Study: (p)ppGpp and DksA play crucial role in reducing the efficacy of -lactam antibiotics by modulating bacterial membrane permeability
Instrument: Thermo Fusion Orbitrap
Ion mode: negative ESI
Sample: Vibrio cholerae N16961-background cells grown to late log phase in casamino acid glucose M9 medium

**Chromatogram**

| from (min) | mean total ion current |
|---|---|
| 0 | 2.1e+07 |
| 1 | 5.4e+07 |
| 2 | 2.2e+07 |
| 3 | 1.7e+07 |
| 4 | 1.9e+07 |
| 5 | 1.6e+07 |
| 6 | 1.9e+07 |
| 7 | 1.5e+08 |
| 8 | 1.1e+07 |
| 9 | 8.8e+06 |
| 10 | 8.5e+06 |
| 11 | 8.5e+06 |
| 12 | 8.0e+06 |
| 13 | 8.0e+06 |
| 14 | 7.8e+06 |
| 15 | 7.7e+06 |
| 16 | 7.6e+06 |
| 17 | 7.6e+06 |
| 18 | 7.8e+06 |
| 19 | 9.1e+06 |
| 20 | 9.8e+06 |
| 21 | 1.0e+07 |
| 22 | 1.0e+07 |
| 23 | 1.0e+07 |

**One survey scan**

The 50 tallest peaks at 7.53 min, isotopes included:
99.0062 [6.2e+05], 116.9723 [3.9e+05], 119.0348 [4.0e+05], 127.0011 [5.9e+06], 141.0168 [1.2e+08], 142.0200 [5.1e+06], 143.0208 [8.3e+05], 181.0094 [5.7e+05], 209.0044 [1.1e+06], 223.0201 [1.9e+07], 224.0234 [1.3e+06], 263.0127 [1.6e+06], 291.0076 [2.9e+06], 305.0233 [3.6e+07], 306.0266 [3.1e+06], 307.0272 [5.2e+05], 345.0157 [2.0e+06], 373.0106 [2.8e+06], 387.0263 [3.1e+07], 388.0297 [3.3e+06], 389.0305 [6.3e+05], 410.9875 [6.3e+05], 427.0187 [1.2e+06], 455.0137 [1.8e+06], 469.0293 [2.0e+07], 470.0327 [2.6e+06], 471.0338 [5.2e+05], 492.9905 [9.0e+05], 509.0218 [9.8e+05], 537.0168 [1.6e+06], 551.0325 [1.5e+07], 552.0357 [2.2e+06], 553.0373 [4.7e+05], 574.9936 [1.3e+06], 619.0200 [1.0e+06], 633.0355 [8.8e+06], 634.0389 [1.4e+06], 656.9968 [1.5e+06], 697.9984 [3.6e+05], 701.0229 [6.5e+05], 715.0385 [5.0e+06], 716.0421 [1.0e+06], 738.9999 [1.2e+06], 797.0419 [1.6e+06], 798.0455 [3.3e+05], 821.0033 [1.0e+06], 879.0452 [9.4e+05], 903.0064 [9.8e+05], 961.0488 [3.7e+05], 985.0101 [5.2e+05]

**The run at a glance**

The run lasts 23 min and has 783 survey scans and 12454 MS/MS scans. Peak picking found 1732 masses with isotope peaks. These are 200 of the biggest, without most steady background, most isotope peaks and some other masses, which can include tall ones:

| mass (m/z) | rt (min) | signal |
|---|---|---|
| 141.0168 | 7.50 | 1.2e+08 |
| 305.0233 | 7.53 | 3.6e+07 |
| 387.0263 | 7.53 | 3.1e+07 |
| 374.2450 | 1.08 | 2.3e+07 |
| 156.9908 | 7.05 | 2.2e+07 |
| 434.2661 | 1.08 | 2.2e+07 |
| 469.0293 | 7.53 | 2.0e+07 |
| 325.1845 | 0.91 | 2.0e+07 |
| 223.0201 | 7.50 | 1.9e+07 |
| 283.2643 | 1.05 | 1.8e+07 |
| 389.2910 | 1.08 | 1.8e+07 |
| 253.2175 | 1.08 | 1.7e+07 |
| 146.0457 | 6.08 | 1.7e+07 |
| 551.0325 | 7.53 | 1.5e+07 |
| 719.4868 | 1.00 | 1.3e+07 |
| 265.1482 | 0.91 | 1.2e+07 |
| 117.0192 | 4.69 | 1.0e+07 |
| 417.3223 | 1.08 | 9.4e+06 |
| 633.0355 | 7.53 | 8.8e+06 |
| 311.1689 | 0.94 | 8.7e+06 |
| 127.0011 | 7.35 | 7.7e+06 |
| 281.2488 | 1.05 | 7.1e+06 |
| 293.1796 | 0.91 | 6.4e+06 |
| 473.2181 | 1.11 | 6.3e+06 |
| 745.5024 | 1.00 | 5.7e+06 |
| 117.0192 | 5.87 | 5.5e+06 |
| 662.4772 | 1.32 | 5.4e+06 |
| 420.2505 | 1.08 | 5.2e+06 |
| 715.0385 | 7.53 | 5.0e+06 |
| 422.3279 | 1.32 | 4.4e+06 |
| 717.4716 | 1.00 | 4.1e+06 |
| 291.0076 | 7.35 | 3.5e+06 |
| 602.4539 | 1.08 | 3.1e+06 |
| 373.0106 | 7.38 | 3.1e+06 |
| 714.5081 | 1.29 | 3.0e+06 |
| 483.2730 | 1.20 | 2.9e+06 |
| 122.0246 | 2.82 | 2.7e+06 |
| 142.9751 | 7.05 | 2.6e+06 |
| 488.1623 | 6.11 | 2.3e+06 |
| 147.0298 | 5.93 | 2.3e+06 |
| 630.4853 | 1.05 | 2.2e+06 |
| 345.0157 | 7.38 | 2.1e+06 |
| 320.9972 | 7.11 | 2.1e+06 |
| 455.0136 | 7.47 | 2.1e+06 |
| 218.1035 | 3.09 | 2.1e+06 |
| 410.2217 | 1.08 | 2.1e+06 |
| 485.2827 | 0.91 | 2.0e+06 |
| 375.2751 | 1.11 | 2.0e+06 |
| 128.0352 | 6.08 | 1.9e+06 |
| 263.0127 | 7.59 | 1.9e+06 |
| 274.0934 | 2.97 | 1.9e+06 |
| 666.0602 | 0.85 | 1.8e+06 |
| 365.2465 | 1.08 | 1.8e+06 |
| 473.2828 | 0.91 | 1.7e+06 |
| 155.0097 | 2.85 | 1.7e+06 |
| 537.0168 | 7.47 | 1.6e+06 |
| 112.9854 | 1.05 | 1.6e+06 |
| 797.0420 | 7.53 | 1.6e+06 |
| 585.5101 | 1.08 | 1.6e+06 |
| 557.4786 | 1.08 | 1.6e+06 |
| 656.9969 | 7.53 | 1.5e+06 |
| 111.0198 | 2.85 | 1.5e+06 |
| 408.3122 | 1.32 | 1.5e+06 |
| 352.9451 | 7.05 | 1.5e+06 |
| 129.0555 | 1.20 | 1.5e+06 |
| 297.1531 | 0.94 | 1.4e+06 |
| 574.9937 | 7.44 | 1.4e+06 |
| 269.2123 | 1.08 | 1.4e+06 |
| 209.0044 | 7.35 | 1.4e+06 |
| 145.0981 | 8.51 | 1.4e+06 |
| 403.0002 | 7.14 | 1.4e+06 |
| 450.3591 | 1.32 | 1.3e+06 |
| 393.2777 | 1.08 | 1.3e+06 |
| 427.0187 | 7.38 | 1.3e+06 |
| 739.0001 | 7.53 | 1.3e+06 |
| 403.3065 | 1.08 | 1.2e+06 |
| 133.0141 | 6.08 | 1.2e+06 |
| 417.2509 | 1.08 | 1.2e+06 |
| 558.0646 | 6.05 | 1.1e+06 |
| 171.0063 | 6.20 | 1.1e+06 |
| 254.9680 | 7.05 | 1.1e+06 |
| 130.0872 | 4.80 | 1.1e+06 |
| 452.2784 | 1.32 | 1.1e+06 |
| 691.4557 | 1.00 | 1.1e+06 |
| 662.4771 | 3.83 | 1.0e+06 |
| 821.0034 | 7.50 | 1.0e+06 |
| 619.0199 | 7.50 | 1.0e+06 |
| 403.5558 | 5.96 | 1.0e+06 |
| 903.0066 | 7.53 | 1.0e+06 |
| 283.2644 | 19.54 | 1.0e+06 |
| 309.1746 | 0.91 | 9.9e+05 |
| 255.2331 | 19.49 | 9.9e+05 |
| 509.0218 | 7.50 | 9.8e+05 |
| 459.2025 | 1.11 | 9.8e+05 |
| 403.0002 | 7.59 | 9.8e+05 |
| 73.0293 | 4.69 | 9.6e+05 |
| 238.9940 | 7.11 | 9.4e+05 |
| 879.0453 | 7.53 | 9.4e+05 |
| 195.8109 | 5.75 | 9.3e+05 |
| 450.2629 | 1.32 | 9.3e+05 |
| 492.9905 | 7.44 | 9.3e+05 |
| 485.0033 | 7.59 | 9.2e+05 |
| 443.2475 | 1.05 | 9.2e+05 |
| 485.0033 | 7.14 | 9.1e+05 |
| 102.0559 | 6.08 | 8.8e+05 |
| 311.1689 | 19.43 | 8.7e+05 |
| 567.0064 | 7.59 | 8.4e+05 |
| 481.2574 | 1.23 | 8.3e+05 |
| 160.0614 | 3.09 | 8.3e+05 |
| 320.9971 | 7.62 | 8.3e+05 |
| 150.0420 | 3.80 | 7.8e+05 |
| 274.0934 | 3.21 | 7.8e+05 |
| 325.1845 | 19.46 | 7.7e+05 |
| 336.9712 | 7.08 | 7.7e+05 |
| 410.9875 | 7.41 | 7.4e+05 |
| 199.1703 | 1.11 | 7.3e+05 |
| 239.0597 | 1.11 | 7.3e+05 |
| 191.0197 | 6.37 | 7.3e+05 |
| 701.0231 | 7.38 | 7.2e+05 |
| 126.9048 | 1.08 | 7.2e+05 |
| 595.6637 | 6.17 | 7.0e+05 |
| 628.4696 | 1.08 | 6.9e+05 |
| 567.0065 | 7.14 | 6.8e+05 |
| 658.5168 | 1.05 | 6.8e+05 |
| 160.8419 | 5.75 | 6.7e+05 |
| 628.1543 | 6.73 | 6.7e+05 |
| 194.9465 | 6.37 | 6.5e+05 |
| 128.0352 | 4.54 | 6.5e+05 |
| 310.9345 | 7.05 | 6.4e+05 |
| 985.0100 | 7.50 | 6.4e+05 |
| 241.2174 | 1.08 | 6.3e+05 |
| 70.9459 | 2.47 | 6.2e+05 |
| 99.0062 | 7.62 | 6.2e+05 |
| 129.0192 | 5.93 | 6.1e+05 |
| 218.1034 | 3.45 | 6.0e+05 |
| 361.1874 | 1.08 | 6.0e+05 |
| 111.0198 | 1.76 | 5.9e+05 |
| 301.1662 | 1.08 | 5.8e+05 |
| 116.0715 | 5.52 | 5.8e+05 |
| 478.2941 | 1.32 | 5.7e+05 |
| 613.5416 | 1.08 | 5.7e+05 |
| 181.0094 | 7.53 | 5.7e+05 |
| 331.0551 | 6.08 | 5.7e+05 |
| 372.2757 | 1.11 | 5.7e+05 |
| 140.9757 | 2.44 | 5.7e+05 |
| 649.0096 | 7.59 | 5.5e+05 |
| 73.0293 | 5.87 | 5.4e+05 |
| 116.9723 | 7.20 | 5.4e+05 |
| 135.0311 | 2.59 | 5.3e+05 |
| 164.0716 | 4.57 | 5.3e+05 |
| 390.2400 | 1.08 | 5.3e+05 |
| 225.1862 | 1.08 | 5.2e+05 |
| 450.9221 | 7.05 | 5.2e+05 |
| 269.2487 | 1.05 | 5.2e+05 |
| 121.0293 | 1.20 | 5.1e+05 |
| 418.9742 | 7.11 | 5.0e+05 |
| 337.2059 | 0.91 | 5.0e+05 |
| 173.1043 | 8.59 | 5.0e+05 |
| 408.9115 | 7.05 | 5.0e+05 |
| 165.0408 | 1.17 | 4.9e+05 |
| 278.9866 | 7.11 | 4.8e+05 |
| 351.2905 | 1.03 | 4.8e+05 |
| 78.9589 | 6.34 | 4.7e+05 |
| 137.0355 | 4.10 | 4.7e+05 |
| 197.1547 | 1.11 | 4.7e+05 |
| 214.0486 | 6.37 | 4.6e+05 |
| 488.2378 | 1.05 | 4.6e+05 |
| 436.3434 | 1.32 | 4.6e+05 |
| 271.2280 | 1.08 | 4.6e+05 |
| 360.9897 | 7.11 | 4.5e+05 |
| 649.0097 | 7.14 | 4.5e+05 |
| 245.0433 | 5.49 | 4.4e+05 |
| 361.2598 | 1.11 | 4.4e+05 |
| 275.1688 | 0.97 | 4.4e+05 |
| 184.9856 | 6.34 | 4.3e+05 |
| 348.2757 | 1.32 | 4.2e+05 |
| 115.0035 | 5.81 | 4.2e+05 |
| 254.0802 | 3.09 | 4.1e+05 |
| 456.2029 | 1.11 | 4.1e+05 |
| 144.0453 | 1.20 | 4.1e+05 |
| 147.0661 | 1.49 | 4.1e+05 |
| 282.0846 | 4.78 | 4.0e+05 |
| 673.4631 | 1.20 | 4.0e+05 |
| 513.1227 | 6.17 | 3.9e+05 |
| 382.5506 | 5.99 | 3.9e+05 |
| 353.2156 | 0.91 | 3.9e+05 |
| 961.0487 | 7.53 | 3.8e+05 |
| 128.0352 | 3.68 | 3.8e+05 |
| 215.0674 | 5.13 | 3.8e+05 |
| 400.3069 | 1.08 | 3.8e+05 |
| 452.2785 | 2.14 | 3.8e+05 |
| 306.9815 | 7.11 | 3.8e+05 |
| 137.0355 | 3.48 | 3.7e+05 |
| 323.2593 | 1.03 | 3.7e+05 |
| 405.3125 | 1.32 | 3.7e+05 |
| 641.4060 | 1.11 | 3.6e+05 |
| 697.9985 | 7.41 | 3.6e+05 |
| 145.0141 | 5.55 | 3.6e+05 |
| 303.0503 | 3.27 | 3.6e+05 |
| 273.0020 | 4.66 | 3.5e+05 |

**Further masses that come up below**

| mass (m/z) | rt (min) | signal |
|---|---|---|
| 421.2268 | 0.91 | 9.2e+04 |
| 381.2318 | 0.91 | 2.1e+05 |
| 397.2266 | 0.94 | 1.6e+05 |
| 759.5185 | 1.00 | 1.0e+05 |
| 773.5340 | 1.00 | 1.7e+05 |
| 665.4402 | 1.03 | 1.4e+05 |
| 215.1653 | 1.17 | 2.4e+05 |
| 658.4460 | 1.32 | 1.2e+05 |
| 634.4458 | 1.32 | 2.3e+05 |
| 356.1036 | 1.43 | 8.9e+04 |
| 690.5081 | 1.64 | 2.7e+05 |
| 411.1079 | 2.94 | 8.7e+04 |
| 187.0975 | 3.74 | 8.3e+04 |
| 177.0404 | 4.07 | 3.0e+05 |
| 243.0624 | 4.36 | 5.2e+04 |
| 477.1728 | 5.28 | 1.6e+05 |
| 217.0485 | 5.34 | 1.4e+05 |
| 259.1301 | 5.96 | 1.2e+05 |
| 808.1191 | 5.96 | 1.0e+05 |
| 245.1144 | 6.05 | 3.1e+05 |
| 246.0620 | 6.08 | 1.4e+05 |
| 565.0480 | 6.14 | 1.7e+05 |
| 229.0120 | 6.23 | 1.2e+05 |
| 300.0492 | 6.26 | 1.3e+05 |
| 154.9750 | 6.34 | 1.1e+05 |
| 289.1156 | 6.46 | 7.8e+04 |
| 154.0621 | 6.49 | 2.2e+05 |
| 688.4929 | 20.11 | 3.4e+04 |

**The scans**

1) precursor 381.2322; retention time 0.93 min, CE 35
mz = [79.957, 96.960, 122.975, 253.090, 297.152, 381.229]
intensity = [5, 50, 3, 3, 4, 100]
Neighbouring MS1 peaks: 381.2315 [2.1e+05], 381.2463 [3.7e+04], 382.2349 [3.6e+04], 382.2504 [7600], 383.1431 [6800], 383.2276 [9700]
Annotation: [M-H]- of C18H38O6S; a weak lead is 2-(2-tetradecoxyethoxy)ethyl hydrogen sulfate, CCCCCCCCCCCCCCOCCOCCOS(=O)(=O)O or something close to it. Class: Organic sulfuric acids and derivatives.
Annotated peaks:
- 96.960 HO4S-
- 122.975 C2H3O4S-
- 297.152 C16H25O3S-
- 381.229 C18H37O6S- (precursor)

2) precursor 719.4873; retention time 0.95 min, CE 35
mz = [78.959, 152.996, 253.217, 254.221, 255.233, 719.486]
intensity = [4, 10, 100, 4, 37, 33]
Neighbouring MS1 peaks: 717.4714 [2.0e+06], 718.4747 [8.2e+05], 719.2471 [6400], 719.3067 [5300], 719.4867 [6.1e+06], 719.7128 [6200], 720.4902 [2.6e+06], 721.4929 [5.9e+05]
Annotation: phosphatidylglycerol (or its isomer BMP); PG 16:0_16:1; C38H73O10P; [M-H]-.
Annotated peaks:
- 78.959 O3P-
- 152.996 C3H6O5P-
- 253.217 C16H29O2-
- 255.233 C16H31O2-
- 719.486 C38H72O10P- (precursor)

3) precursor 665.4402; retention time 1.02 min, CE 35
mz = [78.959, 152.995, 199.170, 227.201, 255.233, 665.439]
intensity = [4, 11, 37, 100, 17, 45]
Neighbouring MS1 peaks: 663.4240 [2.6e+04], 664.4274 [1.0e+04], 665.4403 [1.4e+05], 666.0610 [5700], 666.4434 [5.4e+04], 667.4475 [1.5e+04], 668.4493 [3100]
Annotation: The fragments point to phosphatidylglycerol (or its isomer BMP): PG 14:0_14:0, C34H67O10P, [M-H]-.
Annotated peaks:
- 78.959 O3P-
- 152.995 C3H6O5P-
- 199.170 C12H23O2-
- 227.201 C14H27O2-
- 255.233 C16H31O2-
- 665.439 C34H66O10P- (precursor)

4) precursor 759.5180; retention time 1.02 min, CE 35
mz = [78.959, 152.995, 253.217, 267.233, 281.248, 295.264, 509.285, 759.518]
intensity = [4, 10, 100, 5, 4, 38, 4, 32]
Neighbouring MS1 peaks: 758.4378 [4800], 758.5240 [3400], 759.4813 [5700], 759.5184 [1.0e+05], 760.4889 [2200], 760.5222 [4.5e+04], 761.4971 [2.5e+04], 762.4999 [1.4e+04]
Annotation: PG 16:1_19:1, C41H77O10P, [M-H]-; phosphatidylglycerol (or its isomer BMP) by its class-specific fragments.
Annotated peaks:
- 78.959 O3P-
- 152.995 C3H6O5P-
- 253.217 C16H29O2-
- 267.233 C17H31O2-
- 281.248 C18H33O2-
- 295.264 C19H35O2-
- 759.518 C41H76O10P- (precursor)

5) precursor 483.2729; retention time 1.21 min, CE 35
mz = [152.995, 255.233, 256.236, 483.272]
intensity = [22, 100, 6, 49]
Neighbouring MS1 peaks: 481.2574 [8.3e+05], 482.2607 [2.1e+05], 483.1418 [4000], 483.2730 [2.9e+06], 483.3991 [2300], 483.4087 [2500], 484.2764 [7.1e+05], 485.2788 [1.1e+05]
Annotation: [M-H]- of LPG 16:0, C22H45O9P (rule-based lipid annotation).
Annotated peaks:
- 152.995 C3H6O5P-
- 255.233 C16H31O2-
- 483.272 C22H44O9P- (precursor)

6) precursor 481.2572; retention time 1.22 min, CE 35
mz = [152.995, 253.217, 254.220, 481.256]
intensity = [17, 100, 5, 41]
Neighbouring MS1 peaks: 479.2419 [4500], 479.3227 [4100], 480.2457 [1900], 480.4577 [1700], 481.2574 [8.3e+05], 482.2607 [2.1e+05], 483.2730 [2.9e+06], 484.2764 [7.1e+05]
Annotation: Level 3: LPG 16:1 | C22H43O9P | [M-H]-.
Annotated peaks:
- 152.995 C3H6O5P-
- 253.217 C16H29O2-
- 481.256 C22H42O9P- (precursor)

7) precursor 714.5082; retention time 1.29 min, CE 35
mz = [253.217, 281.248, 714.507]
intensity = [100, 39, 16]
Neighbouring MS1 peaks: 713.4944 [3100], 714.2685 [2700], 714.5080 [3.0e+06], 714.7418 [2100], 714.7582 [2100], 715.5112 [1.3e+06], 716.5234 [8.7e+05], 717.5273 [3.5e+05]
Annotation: [M-H]- of PE 16:1_18:1, C39H74NO8P (rule-based lipid annotation).
Annotated peaks:
- 253.217 C16H29O2-
- 281.248 C18H33O2-
- 714.507 C39H73NO8P- (precursor)

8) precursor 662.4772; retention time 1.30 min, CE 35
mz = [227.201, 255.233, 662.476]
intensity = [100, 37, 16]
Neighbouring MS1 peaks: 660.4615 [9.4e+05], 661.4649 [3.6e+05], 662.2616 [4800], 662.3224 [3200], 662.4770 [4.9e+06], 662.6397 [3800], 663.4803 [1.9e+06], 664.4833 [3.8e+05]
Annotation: Lipid: PE 14:0_16:0 (C35H70NO8P, [M-H]-). Branching and the place of the chain on the backbone are not determined.
Annotated peaks:
- 227.201 C14H27O2-
- 255.233 C16H31O2-
- 662.476 C35H69NO8P- (precursor)

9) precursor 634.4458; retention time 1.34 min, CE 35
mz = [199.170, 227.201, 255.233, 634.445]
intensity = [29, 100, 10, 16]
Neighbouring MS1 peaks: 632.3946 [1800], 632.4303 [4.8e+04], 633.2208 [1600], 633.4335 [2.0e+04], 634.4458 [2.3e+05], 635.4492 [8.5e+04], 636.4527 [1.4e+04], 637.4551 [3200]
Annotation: [M-H]- of PE 14:0_14:0, C33H66NO8P (rule-based lipid annotation). The spectrum gives chain length, not branching or attachment site.
Annotated peaks:
- 199.170 C12H23O2-
- 227.201 C14H27O2-
- 255.233 C16H31O2-
- 634.445 C33H65NO8P- (precursor)

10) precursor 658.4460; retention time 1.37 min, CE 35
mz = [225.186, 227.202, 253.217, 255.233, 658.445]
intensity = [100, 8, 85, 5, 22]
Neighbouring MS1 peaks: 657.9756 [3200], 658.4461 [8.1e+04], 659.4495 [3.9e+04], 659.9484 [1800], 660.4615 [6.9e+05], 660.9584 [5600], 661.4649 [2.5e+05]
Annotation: Level 3: PE 14:1_16:1 | C35H66NO8P | [M-H]-.
Annotated peaks:
- 225.186 C14H25O2-
- 227.202 C14H27O2-
- 253.217 C16H29O2-
- 255.233 C16H31O2-
- 658.445 C35H65NO8P- (precursor)

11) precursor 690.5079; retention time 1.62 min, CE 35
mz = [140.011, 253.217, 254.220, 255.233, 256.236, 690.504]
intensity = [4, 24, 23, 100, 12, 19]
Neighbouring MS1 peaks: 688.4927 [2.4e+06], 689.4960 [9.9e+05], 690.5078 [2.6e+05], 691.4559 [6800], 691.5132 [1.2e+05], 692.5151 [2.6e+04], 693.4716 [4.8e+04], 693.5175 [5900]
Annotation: Level 3: PE 16:0_16:0 | C37H74NO8P | [M-H]-.
Annotated peaks:
- 140.011 C2H7NO4P-
- 253.217 C16H29O2-
- 255.233 C16H31O2-
- 690.504 C37H73NO8P- (precursor)

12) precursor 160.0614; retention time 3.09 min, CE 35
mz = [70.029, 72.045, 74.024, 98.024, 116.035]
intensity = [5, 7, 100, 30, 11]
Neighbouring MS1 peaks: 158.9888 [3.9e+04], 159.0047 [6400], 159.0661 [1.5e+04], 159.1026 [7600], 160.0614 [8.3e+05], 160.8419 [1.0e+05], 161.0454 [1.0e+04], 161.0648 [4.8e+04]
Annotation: [M-H]- of C6H11NO4; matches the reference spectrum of CC(=O)NC(C(=O)O)C(C)O.
Annotated peaks:
- 70.029 C3H4NO-
- 72.045 C3H6NO-
- 74.024 C2H4NO2- glycinate
- 98.024 C4H4NO2-
- 116.035 C4H6NO3-

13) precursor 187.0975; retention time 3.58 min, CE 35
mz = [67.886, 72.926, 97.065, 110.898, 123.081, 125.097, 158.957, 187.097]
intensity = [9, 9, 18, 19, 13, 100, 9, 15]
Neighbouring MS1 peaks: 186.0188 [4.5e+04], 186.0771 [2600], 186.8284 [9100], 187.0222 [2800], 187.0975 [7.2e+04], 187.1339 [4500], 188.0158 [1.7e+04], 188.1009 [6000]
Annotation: Likely Azelaic acid, O=C(O)CCCCCCCC(=O)O (C9H16O4, [M-H]-). Class: Fatty Acyls.
Candidates for C9H16O4 [M-H]-, with the chance of each:
- Azelaic acid, O=C(O)CCCCCCCC(=O)O, p=0.88
- other, p=0.12
Annotated peaks:
- 97.065 C6H9O-
- 123.081 C8H11O-
- 125.097 C8H13O-
- 187.097 C9H15O4- (precursor)

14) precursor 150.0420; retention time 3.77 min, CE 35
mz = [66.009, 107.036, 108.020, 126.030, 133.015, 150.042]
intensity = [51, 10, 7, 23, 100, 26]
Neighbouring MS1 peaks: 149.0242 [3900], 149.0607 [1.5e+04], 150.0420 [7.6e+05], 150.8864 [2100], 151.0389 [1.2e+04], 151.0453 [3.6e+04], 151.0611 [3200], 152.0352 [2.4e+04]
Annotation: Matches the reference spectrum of guanine. Formula C5H5N5O, ion [M-H]-, structure Nc1nc2nc[nH]c2c(=O)[nH]1.
Annotated peaks:
- 107.036 C4H3N4-
- 108.020 C4H2N3O-
- 150.042 C5H4N5O- (precursor)

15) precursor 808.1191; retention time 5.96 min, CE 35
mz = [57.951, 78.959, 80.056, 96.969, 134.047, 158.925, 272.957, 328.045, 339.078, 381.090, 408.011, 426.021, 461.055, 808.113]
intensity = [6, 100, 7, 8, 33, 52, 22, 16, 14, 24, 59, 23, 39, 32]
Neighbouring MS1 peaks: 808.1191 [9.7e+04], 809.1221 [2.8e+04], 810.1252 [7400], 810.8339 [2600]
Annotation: [M-H]- of Acetyl-CoA (C23H38N7O17P3S); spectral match. CC(=O)SCCNC(=O)CCNC(=O)C(O)C(C)(C)COP(=O)(O)OP(=O)(O)OCC1OC(n2cnc3c(N)ncnc32)C(O)C1OP(=O)(O)O.
Annotated peaks:
- 78.959 O3P- metaphosphate
- 134.047 C5H4N5- deprotonated adenine
- 808.113 C23H37N7O17P3S- (precursor)

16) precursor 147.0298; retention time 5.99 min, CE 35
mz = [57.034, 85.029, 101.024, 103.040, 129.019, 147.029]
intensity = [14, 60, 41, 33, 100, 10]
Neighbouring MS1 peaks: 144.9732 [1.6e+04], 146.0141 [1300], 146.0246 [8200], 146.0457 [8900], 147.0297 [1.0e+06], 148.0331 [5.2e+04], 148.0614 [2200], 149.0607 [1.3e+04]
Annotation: Putatively 2-Hydroxyglutaric acid (C5H8O5, [M-H]-): C(CC(=O)O)C(O)C(=O)O The isomer 3-Hydroxyglutaric acid (O=C(O)CC(O)CC(=O)O) fits about as well.
Annotated peaks:
- 57.034 C3H5O-
- 85.029 C4H5O2-
- 101.024 C4H5O3-
- 103.040 C4H7O3-
- 129.019 C5H5O4-
- 147.029 C5H7O5- (precursor)

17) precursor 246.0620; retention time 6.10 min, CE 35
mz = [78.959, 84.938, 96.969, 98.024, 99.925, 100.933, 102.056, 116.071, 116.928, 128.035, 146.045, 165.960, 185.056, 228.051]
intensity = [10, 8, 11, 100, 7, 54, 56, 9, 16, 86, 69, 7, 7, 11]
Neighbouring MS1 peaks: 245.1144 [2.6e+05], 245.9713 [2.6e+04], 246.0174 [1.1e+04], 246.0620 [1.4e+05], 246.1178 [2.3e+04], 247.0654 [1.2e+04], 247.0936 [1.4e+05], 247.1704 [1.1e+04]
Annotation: Tentatively N(2)-Succinylglutamate, O=C(O)CCC(=O)NC(CCC(=O)O)C(=O)O (C9H13NO7, [M-H]-).
Candidates for C9H13NO7 [M-H]-, with the chance of each:
- N(2)-Succinylglutamate, O=C(O)CCC(=O)NC(CCC(=O)O)C(=O)O, p=0.57
- other, p=0.43
Annotated peaks:
- 98.024 C4H4NO2-
- 102.056 C4H8NO2-
- 116.071 C5H10NO2-
- 128.035 C5H6NO3-
- 146.045 C5H8NO4-
- 228.051 C9H10NO6-

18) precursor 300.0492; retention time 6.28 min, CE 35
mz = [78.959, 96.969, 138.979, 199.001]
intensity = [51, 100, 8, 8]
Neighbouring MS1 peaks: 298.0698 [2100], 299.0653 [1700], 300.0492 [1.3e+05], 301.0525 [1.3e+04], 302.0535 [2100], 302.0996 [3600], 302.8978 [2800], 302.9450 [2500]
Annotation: Tentatively N-Acetyl-D-Glucosamine 6-Phosphate, CC(=O)NC1C(O)OC(COP(=O)(O)O)C(O)C1O (C8H16NO9P, [M-H]-). Class: Organooxygen compounds.
Candidates for C8H16NO9P [M-H]-, with the chance of each:
- N-Acetyl-D-Glucosamine 6-Phosphate, CC(=O)NC1C(O)OC(COP(=O)(O)O)C(O)C1O, p=0.61
- CC(=O)NC(C=O)C(O)C(O)C(O)COP(=O)(O)O, p=0.07
- other, p=0.32
Annotated peaks:
- 78.959 O3P-
- 96.969 H2O4P-
- 138.979 C2H4O5P-
- 199.001 C4H8O7P-

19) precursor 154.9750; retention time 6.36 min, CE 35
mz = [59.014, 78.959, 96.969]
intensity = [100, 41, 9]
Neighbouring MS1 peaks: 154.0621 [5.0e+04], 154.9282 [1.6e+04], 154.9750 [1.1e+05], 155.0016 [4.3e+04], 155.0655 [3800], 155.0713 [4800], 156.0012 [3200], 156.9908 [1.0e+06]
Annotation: Tentatively 2-Phosphoglycolic Acid, O=C(O)COP(=O)(O)O (C2H5O6P, [M-H]-).
Candidates for C2H5O6P [M-H]-, with the chance of each:
- 2-Phosphoglycolic Acid, O=C(O)COP(=O)(O)O, p=0.70
- other, p=0.30
Annotated peaks:
- 59.014 C2H3O2-
- 78.959 O3P-
- 96.969 H2O4P-

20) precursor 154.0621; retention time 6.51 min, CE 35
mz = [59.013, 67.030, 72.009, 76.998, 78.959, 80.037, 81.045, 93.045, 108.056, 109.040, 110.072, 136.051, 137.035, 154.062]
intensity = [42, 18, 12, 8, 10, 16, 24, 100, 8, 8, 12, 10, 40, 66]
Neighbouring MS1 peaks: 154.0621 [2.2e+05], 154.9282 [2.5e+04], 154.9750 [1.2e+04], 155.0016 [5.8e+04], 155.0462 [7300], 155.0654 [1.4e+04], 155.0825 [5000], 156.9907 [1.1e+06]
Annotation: Putatively histidine (C6H9N3O2, [M-H]-): NC(Cc1cnc[nH]1)C(=O)O.
Annotated peaks:
- 67.030 C3H3N2-
- 72.009 C2H2NO2-
- 80.037 C4H4N2-•
- 81.045 C4H5N2- from *Cc1cnc[nH]1
- 93.045 C5H5N2-
- 108.056 C5H6N3-
- 109.040 C5H5N2O-
- 110.072 C5H8N3-
- 136.051 C6H6N3O-
- 137.035 C6H5N2O2-
- 154.062 C6H8N3O2- (precursor)

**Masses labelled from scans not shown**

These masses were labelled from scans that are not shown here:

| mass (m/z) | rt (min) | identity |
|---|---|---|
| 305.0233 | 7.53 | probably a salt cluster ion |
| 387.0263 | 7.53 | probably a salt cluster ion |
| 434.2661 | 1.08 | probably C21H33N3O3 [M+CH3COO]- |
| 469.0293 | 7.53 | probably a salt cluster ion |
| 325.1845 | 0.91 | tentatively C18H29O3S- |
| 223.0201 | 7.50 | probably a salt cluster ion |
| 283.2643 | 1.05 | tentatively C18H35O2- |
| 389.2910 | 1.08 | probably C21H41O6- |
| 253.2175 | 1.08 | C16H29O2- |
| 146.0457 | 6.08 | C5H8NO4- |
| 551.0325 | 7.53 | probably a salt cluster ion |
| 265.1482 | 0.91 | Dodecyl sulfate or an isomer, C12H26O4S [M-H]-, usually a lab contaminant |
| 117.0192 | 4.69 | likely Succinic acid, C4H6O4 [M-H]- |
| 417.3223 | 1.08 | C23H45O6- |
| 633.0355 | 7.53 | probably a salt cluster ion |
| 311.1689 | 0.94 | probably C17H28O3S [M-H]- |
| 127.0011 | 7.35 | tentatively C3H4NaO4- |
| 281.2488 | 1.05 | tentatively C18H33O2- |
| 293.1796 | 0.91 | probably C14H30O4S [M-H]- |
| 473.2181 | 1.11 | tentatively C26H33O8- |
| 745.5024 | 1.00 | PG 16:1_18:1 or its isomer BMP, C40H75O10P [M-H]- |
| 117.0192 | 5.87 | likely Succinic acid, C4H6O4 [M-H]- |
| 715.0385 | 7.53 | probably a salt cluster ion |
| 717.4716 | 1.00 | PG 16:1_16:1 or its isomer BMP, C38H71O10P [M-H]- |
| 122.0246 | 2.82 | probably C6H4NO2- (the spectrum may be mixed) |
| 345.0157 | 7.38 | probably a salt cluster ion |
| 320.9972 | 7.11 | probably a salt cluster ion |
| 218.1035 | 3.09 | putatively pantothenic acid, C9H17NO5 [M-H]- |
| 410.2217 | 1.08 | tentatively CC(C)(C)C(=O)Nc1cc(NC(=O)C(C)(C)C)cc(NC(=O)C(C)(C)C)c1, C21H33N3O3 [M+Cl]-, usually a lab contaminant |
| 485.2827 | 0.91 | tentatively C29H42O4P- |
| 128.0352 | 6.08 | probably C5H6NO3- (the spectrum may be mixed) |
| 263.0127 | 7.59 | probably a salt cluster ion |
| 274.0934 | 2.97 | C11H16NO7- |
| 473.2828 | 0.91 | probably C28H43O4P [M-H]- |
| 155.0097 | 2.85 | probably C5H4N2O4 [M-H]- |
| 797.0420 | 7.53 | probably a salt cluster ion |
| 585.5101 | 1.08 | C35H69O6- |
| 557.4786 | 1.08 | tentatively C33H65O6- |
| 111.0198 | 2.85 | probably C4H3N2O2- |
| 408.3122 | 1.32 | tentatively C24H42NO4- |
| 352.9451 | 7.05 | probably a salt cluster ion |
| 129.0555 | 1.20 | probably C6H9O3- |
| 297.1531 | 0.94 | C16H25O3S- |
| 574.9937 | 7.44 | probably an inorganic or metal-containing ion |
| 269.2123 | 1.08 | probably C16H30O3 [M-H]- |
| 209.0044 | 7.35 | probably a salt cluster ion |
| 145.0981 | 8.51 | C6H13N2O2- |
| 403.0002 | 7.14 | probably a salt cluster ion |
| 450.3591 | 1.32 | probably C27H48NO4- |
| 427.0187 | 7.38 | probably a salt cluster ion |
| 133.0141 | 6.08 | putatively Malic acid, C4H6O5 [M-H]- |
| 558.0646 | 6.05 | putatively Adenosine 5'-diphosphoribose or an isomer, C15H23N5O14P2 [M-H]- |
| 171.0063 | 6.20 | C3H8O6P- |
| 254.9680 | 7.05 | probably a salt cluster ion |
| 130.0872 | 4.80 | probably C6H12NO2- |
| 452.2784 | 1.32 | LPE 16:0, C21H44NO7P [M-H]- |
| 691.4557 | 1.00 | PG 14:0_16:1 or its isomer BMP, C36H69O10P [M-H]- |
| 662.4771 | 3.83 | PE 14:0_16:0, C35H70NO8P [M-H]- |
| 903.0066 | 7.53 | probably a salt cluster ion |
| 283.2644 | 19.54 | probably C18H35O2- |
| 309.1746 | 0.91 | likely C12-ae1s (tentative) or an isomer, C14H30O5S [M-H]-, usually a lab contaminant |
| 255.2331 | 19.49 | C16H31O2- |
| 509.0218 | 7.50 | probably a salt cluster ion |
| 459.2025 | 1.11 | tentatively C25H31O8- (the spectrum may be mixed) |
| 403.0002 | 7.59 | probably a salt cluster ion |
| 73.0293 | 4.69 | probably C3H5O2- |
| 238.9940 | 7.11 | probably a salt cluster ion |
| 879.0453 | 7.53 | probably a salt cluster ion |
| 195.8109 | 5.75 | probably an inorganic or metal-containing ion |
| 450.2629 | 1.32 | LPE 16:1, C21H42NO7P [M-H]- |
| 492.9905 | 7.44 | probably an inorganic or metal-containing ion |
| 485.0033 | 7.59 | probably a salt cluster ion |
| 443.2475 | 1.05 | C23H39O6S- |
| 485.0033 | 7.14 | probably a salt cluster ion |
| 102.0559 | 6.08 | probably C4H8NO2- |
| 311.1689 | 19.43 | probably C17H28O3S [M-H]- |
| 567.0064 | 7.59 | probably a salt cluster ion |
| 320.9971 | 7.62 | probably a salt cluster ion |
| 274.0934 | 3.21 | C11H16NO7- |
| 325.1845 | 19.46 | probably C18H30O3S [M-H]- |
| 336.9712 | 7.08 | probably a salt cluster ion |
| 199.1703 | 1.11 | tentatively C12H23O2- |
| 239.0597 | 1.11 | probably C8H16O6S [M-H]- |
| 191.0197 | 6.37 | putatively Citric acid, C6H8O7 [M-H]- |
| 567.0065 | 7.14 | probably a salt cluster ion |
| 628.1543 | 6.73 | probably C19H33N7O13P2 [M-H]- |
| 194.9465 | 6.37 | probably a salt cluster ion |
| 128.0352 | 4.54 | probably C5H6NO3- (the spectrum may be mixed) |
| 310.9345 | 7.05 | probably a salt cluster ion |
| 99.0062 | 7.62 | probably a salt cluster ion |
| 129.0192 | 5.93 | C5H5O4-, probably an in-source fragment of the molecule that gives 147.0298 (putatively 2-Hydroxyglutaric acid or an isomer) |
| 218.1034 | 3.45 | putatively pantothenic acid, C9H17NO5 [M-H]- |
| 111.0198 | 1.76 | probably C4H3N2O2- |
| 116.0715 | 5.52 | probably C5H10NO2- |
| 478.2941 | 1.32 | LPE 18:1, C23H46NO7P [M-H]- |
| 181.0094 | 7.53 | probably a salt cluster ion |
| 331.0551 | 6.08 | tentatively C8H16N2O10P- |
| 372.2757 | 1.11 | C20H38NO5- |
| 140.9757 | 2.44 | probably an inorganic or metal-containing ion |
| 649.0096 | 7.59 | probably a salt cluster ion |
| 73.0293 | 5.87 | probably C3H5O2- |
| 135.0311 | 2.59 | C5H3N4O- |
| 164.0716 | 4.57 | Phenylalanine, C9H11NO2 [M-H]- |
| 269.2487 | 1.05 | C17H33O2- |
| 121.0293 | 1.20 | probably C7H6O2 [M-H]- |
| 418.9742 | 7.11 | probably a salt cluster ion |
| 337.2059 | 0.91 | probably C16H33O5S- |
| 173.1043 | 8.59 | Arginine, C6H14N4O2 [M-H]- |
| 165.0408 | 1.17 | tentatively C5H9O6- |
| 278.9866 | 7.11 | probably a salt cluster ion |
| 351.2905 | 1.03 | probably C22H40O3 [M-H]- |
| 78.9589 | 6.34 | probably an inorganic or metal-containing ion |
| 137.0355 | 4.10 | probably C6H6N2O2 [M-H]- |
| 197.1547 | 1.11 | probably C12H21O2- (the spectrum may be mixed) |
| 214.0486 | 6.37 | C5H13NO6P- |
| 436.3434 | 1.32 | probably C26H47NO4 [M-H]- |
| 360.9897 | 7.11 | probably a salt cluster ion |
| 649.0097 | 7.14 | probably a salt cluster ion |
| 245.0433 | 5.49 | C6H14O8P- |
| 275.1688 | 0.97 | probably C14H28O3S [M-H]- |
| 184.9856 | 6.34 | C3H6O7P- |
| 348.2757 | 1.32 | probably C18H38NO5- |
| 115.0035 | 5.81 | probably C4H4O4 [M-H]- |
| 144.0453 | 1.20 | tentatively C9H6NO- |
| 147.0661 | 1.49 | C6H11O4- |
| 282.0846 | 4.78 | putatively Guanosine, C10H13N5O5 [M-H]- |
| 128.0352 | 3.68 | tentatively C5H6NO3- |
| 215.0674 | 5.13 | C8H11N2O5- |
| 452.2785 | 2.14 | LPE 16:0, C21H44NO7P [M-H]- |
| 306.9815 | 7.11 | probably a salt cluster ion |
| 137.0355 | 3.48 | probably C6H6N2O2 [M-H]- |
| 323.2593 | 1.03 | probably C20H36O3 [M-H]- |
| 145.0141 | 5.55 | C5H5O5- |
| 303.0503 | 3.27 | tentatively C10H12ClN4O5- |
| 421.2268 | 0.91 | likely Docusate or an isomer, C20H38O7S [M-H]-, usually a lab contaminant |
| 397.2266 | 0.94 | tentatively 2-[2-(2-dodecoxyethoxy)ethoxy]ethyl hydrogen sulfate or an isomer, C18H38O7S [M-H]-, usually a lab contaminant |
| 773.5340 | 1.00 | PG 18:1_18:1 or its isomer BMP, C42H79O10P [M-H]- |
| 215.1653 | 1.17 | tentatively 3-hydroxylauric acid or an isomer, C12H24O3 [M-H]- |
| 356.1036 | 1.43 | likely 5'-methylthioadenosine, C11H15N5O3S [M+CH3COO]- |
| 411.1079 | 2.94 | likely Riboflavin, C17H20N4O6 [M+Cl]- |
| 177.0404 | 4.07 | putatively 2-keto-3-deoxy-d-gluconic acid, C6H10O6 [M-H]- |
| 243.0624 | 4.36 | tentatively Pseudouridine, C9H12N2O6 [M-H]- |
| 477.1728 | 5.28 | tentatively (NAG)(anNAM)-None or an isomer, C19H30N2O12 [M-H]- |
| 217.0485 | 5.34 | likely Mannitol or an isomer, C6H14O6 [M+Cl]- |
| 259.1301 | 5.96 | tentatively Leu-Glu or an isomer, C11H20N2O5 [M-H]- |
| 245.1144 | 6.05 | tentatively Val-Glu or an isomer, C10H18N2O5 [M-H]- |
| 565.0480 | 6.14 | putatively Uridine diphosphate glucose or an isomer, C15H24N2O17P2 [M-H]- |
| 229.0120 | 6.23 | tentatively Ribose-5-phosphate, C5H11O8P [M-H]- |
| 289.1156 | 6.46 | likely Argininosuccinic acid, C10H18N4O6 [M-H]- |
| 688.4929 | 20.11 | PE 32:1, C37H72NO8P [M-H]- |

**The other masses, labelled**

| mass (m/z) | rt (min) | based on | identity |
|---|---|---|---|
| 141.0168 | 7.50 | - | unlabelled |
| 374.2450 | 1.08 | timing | probably [M-H]- of the molecule that gives 410.2217 (C21H33N3O3), usually a lab contaminant |
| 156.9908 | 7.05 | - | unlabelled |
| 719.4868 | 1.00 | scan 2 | PG 16:0_16:1 or its isomer BMP, C38H73O10P [M-H]- |
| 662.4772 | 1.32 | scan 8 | PE 14:0_16:0, C35H70NO8P [M-H]- |
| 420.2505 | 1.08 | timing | probably [M+HCOO]- of the molecule that gives 410.2217 (C21H33N3O3), usually a lab contaminant |
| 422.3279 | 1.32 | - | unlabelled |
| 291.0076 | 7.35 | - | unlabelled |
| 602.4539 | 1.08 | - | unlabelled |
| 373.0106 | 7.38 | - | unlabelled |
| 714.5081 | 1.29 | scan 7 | PE 16:1_18:1, C39H74NO8P [M-H]- |
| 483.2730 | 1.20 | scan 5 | LPG 16:0, C22H45O9P [M-H]- |
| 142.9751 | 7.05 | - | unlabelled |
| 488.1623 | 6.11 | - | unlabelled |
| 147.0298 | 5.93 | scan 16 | putatively 2-Hydroxyglutaric acid or an isomer, C5H8O5 [M-H]- |
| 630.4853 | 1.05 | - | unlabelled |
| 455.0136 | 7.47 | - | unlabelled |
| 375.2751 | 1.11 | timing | probably [M+HCOO]- of the molecule that gives 389.2910 (C19H38O4) |
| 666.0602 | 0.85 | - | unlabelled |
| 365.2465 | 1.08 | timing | probably [M+Cl]- of the molecule that gives 389.2910 (C19H38O4) |
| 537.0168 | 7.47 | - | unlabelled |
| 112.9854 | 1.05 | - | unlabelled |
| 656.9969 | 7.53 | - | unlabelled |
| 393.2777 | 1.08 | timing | probably [M+Cl]- of the molecule that gives 417.3223 (C21H42O4) |
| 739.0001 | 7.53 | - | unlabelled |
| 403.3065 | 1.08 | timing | probably [M+HCOO]- of the molecule that gives 417.3223 (C21H42O4) |
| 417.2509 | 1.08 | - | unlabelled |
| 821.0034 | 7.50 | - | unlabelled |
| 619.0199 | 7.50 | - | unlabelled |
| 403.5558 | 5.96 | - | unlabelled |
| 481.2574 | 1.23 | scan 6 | LPG 16:1, C22H43O9P [M-H]- |
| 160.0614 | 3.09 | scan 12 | putatively CC(=O)NC(C(=O)O)C(C)O, C6H11NO4 [M-H]- |
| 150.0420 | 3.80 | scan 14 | putatively guanine, C5H5N5O [M-H]- |
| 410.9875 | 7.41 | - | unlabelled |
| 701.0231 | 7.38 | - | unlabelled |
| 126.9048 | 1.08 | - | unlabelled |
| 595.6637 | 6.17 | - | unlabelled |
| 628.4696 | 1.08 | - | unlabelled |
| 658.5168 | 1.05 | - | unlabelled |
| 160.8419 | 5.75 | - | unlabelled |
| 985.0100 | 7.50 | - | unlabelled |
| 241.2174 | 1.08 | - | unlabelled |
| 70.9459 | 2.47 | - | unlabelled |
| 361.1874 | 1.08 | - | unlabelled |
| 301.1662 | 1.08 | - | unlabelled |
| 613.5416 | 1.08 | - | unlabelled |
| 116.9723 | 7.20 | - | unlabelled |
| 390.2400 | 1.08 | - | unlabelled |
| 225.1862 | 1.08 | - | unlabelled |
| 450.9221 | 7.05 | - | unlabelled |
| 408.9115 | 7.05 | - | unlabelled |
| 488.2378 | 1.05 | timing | probably [M+CF3COO]- of the molecule that gives 410.2217 (C21H33N3O3), usually a lab contaminant |
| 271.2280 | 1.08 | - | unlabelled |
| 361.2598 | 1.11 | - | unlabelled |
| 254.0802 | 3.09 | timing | probably [M+Cl]- of the molecule that gives 218.1035 (putatively pantothenic acid) |
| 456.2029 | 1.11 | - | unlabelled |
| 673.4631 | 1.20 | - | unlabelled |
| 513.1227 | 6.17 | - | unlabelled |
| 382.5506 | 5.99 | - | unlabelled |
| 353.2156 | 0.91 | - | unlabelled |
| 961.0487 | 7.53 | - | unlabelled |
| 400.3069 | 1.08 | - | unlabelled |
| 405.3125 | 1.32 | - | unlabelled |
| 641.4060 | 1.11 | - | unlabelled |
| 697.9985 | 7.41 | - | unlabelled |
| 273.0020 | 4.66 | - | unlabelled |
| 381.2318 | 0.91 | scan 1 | tentatively 2-(2-tetradecoxyethoxy)ethyl hydrogen sulfate or an isomer, C18H38O6S [M-H]-, usually a lab contaminant |
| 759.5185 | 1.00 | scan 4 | PG 16:1_19:1 or its isomer BMP, C41H77O10P [M-H]- |
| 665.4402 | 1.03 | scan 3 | PG 14:0_14:0 or its isomer BMP, C34H67O10P [M-H]- |
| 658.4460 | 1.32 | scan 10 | PE 14:1_16:1, C35H66NO8P [M-H]- |
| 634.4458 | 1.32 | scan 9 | PE 14:0_14:0, C33H66NO8P [M-H]- |
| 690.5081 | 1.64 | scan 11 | PE 16:0_16:0, C37H74NO8P [M-H]- |
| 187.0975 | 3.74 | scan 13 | likely Azelaic acid, C9H16O4 [M-H]- |
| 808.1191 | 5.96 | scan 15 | putatively Acetyl-CoA, C23H38N7O17P3S [M-H]- |
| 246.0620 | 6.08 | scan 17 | tentatively N(2)-Succinylglutamate, C9H13NO7 [M-H]- |
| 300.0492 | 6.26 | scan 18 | tentatively N-Acetyl-D-Glucosamine 6-Phosphate, C8H16NO9P [M-H]- |
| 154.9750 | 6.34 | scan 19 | tentatively 2-Phosphoglycolic Acid, C2H5O6P [M-H]- |
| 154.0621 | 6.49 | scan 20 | putatively histidine, C6H9N3O2 [M-H]- |

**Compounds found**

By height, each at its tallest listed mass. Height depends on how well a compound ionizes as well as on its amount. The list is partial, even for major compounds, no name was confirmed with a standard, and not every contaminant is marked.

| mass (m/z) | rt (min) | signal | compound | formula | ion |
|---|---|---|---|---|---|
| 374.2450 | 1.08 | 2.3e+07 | tentatively CC(C)(C)C(=O)Nc1cc(NC(=O)C(C)(C)C)cc(NC(=O)C(C)(C)C)c1, usually a lab contaminant | C21H33N3O3 | probably [M-H]- |
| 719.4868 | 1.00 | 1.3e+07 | PG 16:0_16:1 or its isomer BMP | C38H73O10P | [M-H]- |
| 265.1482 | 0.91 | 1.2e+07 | Dodecyl sulfate or an isomer, usually a lab contaminant | C12H26O4S | [M-H]- |
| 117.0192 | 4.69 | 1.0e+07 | likely Succinic acid | C4H6O4 | [M-H]- |
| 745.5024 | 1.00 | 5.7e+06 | PG 16:1_18:1 or its isomer BMP | C40H75O10P | [M-H]- |
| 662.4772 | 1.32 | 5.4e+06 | PE 14:0_16:0 | C35H70NO8P | [M-H]- |
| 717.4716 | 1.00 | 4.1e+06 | PG 16:1_16:1 or its isomer BMP | C38H71O10P | [M-H]- |
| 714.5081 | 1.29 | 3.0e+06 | PE 16:1_18:1 | C39H74NO8P | [M-H]- |
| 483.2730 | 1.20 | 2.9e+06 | LPG 16:0 | C22H45O9P | [M-H]- |
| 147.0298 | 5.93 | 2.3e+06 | putatively 2-Hydroxyglutaric acid or an isomer | C5H8O5 | [M-H]- |
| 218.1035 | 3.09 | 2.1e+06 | putatively pantothenic acid | C9H17NO5 | [M-H]- |
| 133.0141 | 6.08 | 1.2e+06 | putatively Malic acid | C4H6O5 | [M-H]- |
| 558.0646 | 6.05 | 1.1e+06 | putatively Adenosine 5'-diphosphoribose or an isomer | C15H23N5O14P2 | [M-H]- |
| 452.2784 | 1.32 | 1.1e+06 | LPE 16:0 | C21H44NO7P | [M-H]- |
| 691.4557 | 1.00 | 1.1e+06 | PG 14:0_16:1 or its isomer BMP | C36H69O10P | [M-H]- |
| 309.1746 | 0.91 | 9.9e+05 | likely C12-ae1s (tentative) or an isomer, usually a lab contaminant | C14H30O5S | [M-H]- |
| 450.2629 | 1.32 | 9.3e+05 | LPE 16:1 | C21H42NO7P | [M-H]- |
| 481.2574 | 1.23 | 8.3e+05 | LPG 16:1 | C22H43O9P | [M-H]- |
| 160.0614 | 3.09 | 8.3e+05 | putatively CC(=O)NC(C(=O)O)C(C)O | C6H11NO4 | [M-H]- |
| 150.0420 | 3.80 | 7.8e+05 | putatively guanine | C5H5N5O | [M-H]- |
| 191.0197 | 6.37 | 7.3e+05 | putatively Citric acid | C6H8O7 | [M-H]- |
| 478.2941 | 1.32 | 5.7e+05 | LPE 18:1 | C23H46NO7P | [M-H]- |
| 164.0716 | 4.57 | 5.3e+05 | Phenylalanine | C9H11NO2 | [M-H]- |
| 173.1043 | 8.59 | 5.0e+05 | Arginine | C6H14N4O2 | [M-H]- |
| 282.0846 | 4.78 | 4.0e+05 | putatively Guanosine | C10H13N5O5 | [M-H]- |
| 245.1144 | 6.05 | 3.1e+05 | tentatively Val-Glu or an isomer | C10H18N2O5 | [M-H]- |
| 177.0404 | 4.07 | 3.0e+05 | putatively 2-keto-3-deoxy-d-gluconic acid | C6H10O6 | [M-H]- |
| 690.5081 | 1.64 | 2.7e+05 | PE 16:0_16:0 | C37H74NO8P | [M-H]- |
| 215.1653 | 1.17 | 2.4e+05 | tentatively 3-hydroxylauric acid or an isomer | C12H24O3 | [M-H]- |
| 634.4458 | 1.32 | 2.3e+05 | PE 14:0_14:0 | C33H66NO8P | [M-H]- |
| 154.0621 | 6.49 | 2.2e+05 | putatively histidine | C6H9N3O2 | [M-H]- |
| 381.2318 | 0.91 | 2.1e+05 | tentatively 2-(2-tetradecoxyethoxy)ethyl hydrogen sulfate or an isomer, usually a lab contaminant | C18H38O6S | [M-H]- |
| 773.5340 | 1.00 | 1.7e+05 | PG 18:1_18:1 or its isomer BMP | C42H79O10P | [M-H]- |
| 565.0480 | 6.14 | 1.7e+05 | putatively Uridine diphosphate glucose or an isomer | C15H24N2O17P2 | [M-H]- |
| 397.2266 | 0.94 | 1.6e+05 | tentatively 2-[2-(2-dodecoxyethoxy)ethoxy]ethyl hydrogen sulfate or an isomer, usually a lab contaminant | C18H38O7S | [M-H]- |
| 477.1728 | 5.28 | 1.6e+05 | tentatively (NAG)(anNAM)-None or an isomer | C19H30N2O12 | [M-H]- |
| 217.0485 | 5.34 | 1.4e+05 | likely Mannitol or an isomer | C6H14O6 | [M+Cl]- |
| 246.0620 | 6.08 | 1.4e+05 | tentatively N(2)-Succinylglutamate | C9H13NO7 | [M-H]- |
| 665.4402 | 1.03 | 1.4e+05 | PG 14:0_14:0 or its isomer BMP | C34H67O10P | [M-H]- |
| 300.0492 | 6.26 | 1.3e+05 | tentatively N-Acetyl-D-Glucosamine 6-Phosphate | C8H16NO9P | [M-H]- |
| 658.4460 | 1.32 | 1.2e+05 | PE 14:1_16:1 | C35H66NO8P | [M-H]- |
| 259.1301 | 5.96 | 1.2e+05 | tentatively Leu-Glu or an isomer | C11H20N2O5 | [M-H]- |
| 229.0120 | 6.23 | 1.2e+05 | tentatively Ribose-5-phosphate | C5H11O8P | [M-H]- |
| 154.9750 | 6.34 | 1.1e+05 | tentatively 2-Phosphoglycolic Acid | C2H5O6P | [M-H]- |
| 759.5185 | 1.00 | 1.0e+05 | PG 16:1_19:1 or its isomer BMP | C41H77O10P | [M-H]- |
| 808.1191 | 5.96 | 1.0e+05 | putatively Acetyl-CoA | C23H38N7O17P3S | [M-H]- |
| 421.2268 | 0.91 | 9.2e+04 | likely Docusate or an isomer, usually a lab contaminant | C20H38O7S | [M-H]- |
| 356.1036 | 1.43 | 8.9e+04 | likely 5'-methylthioadenosine | C11H15N5O3S | [M+CH3COO]- |
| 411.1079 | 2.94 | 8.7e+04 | likely Riboflavin | C17H20N4O6 | [M+Cl]- |
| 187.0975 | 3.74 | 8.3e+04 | likely Azelaic acid | C9H16O4 | [M-H]- |
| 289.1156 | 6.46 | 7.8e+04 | likely Argininosuccinic acid | C10H18N4O6 | [M-H]- |
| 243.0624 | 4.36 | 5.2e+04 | tentatively Pseudouridine | C9H12N2O6 | [M-H]- |
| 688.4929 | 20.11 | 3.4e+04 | PE 32:1 | C37H72NO8P | [M-H]- |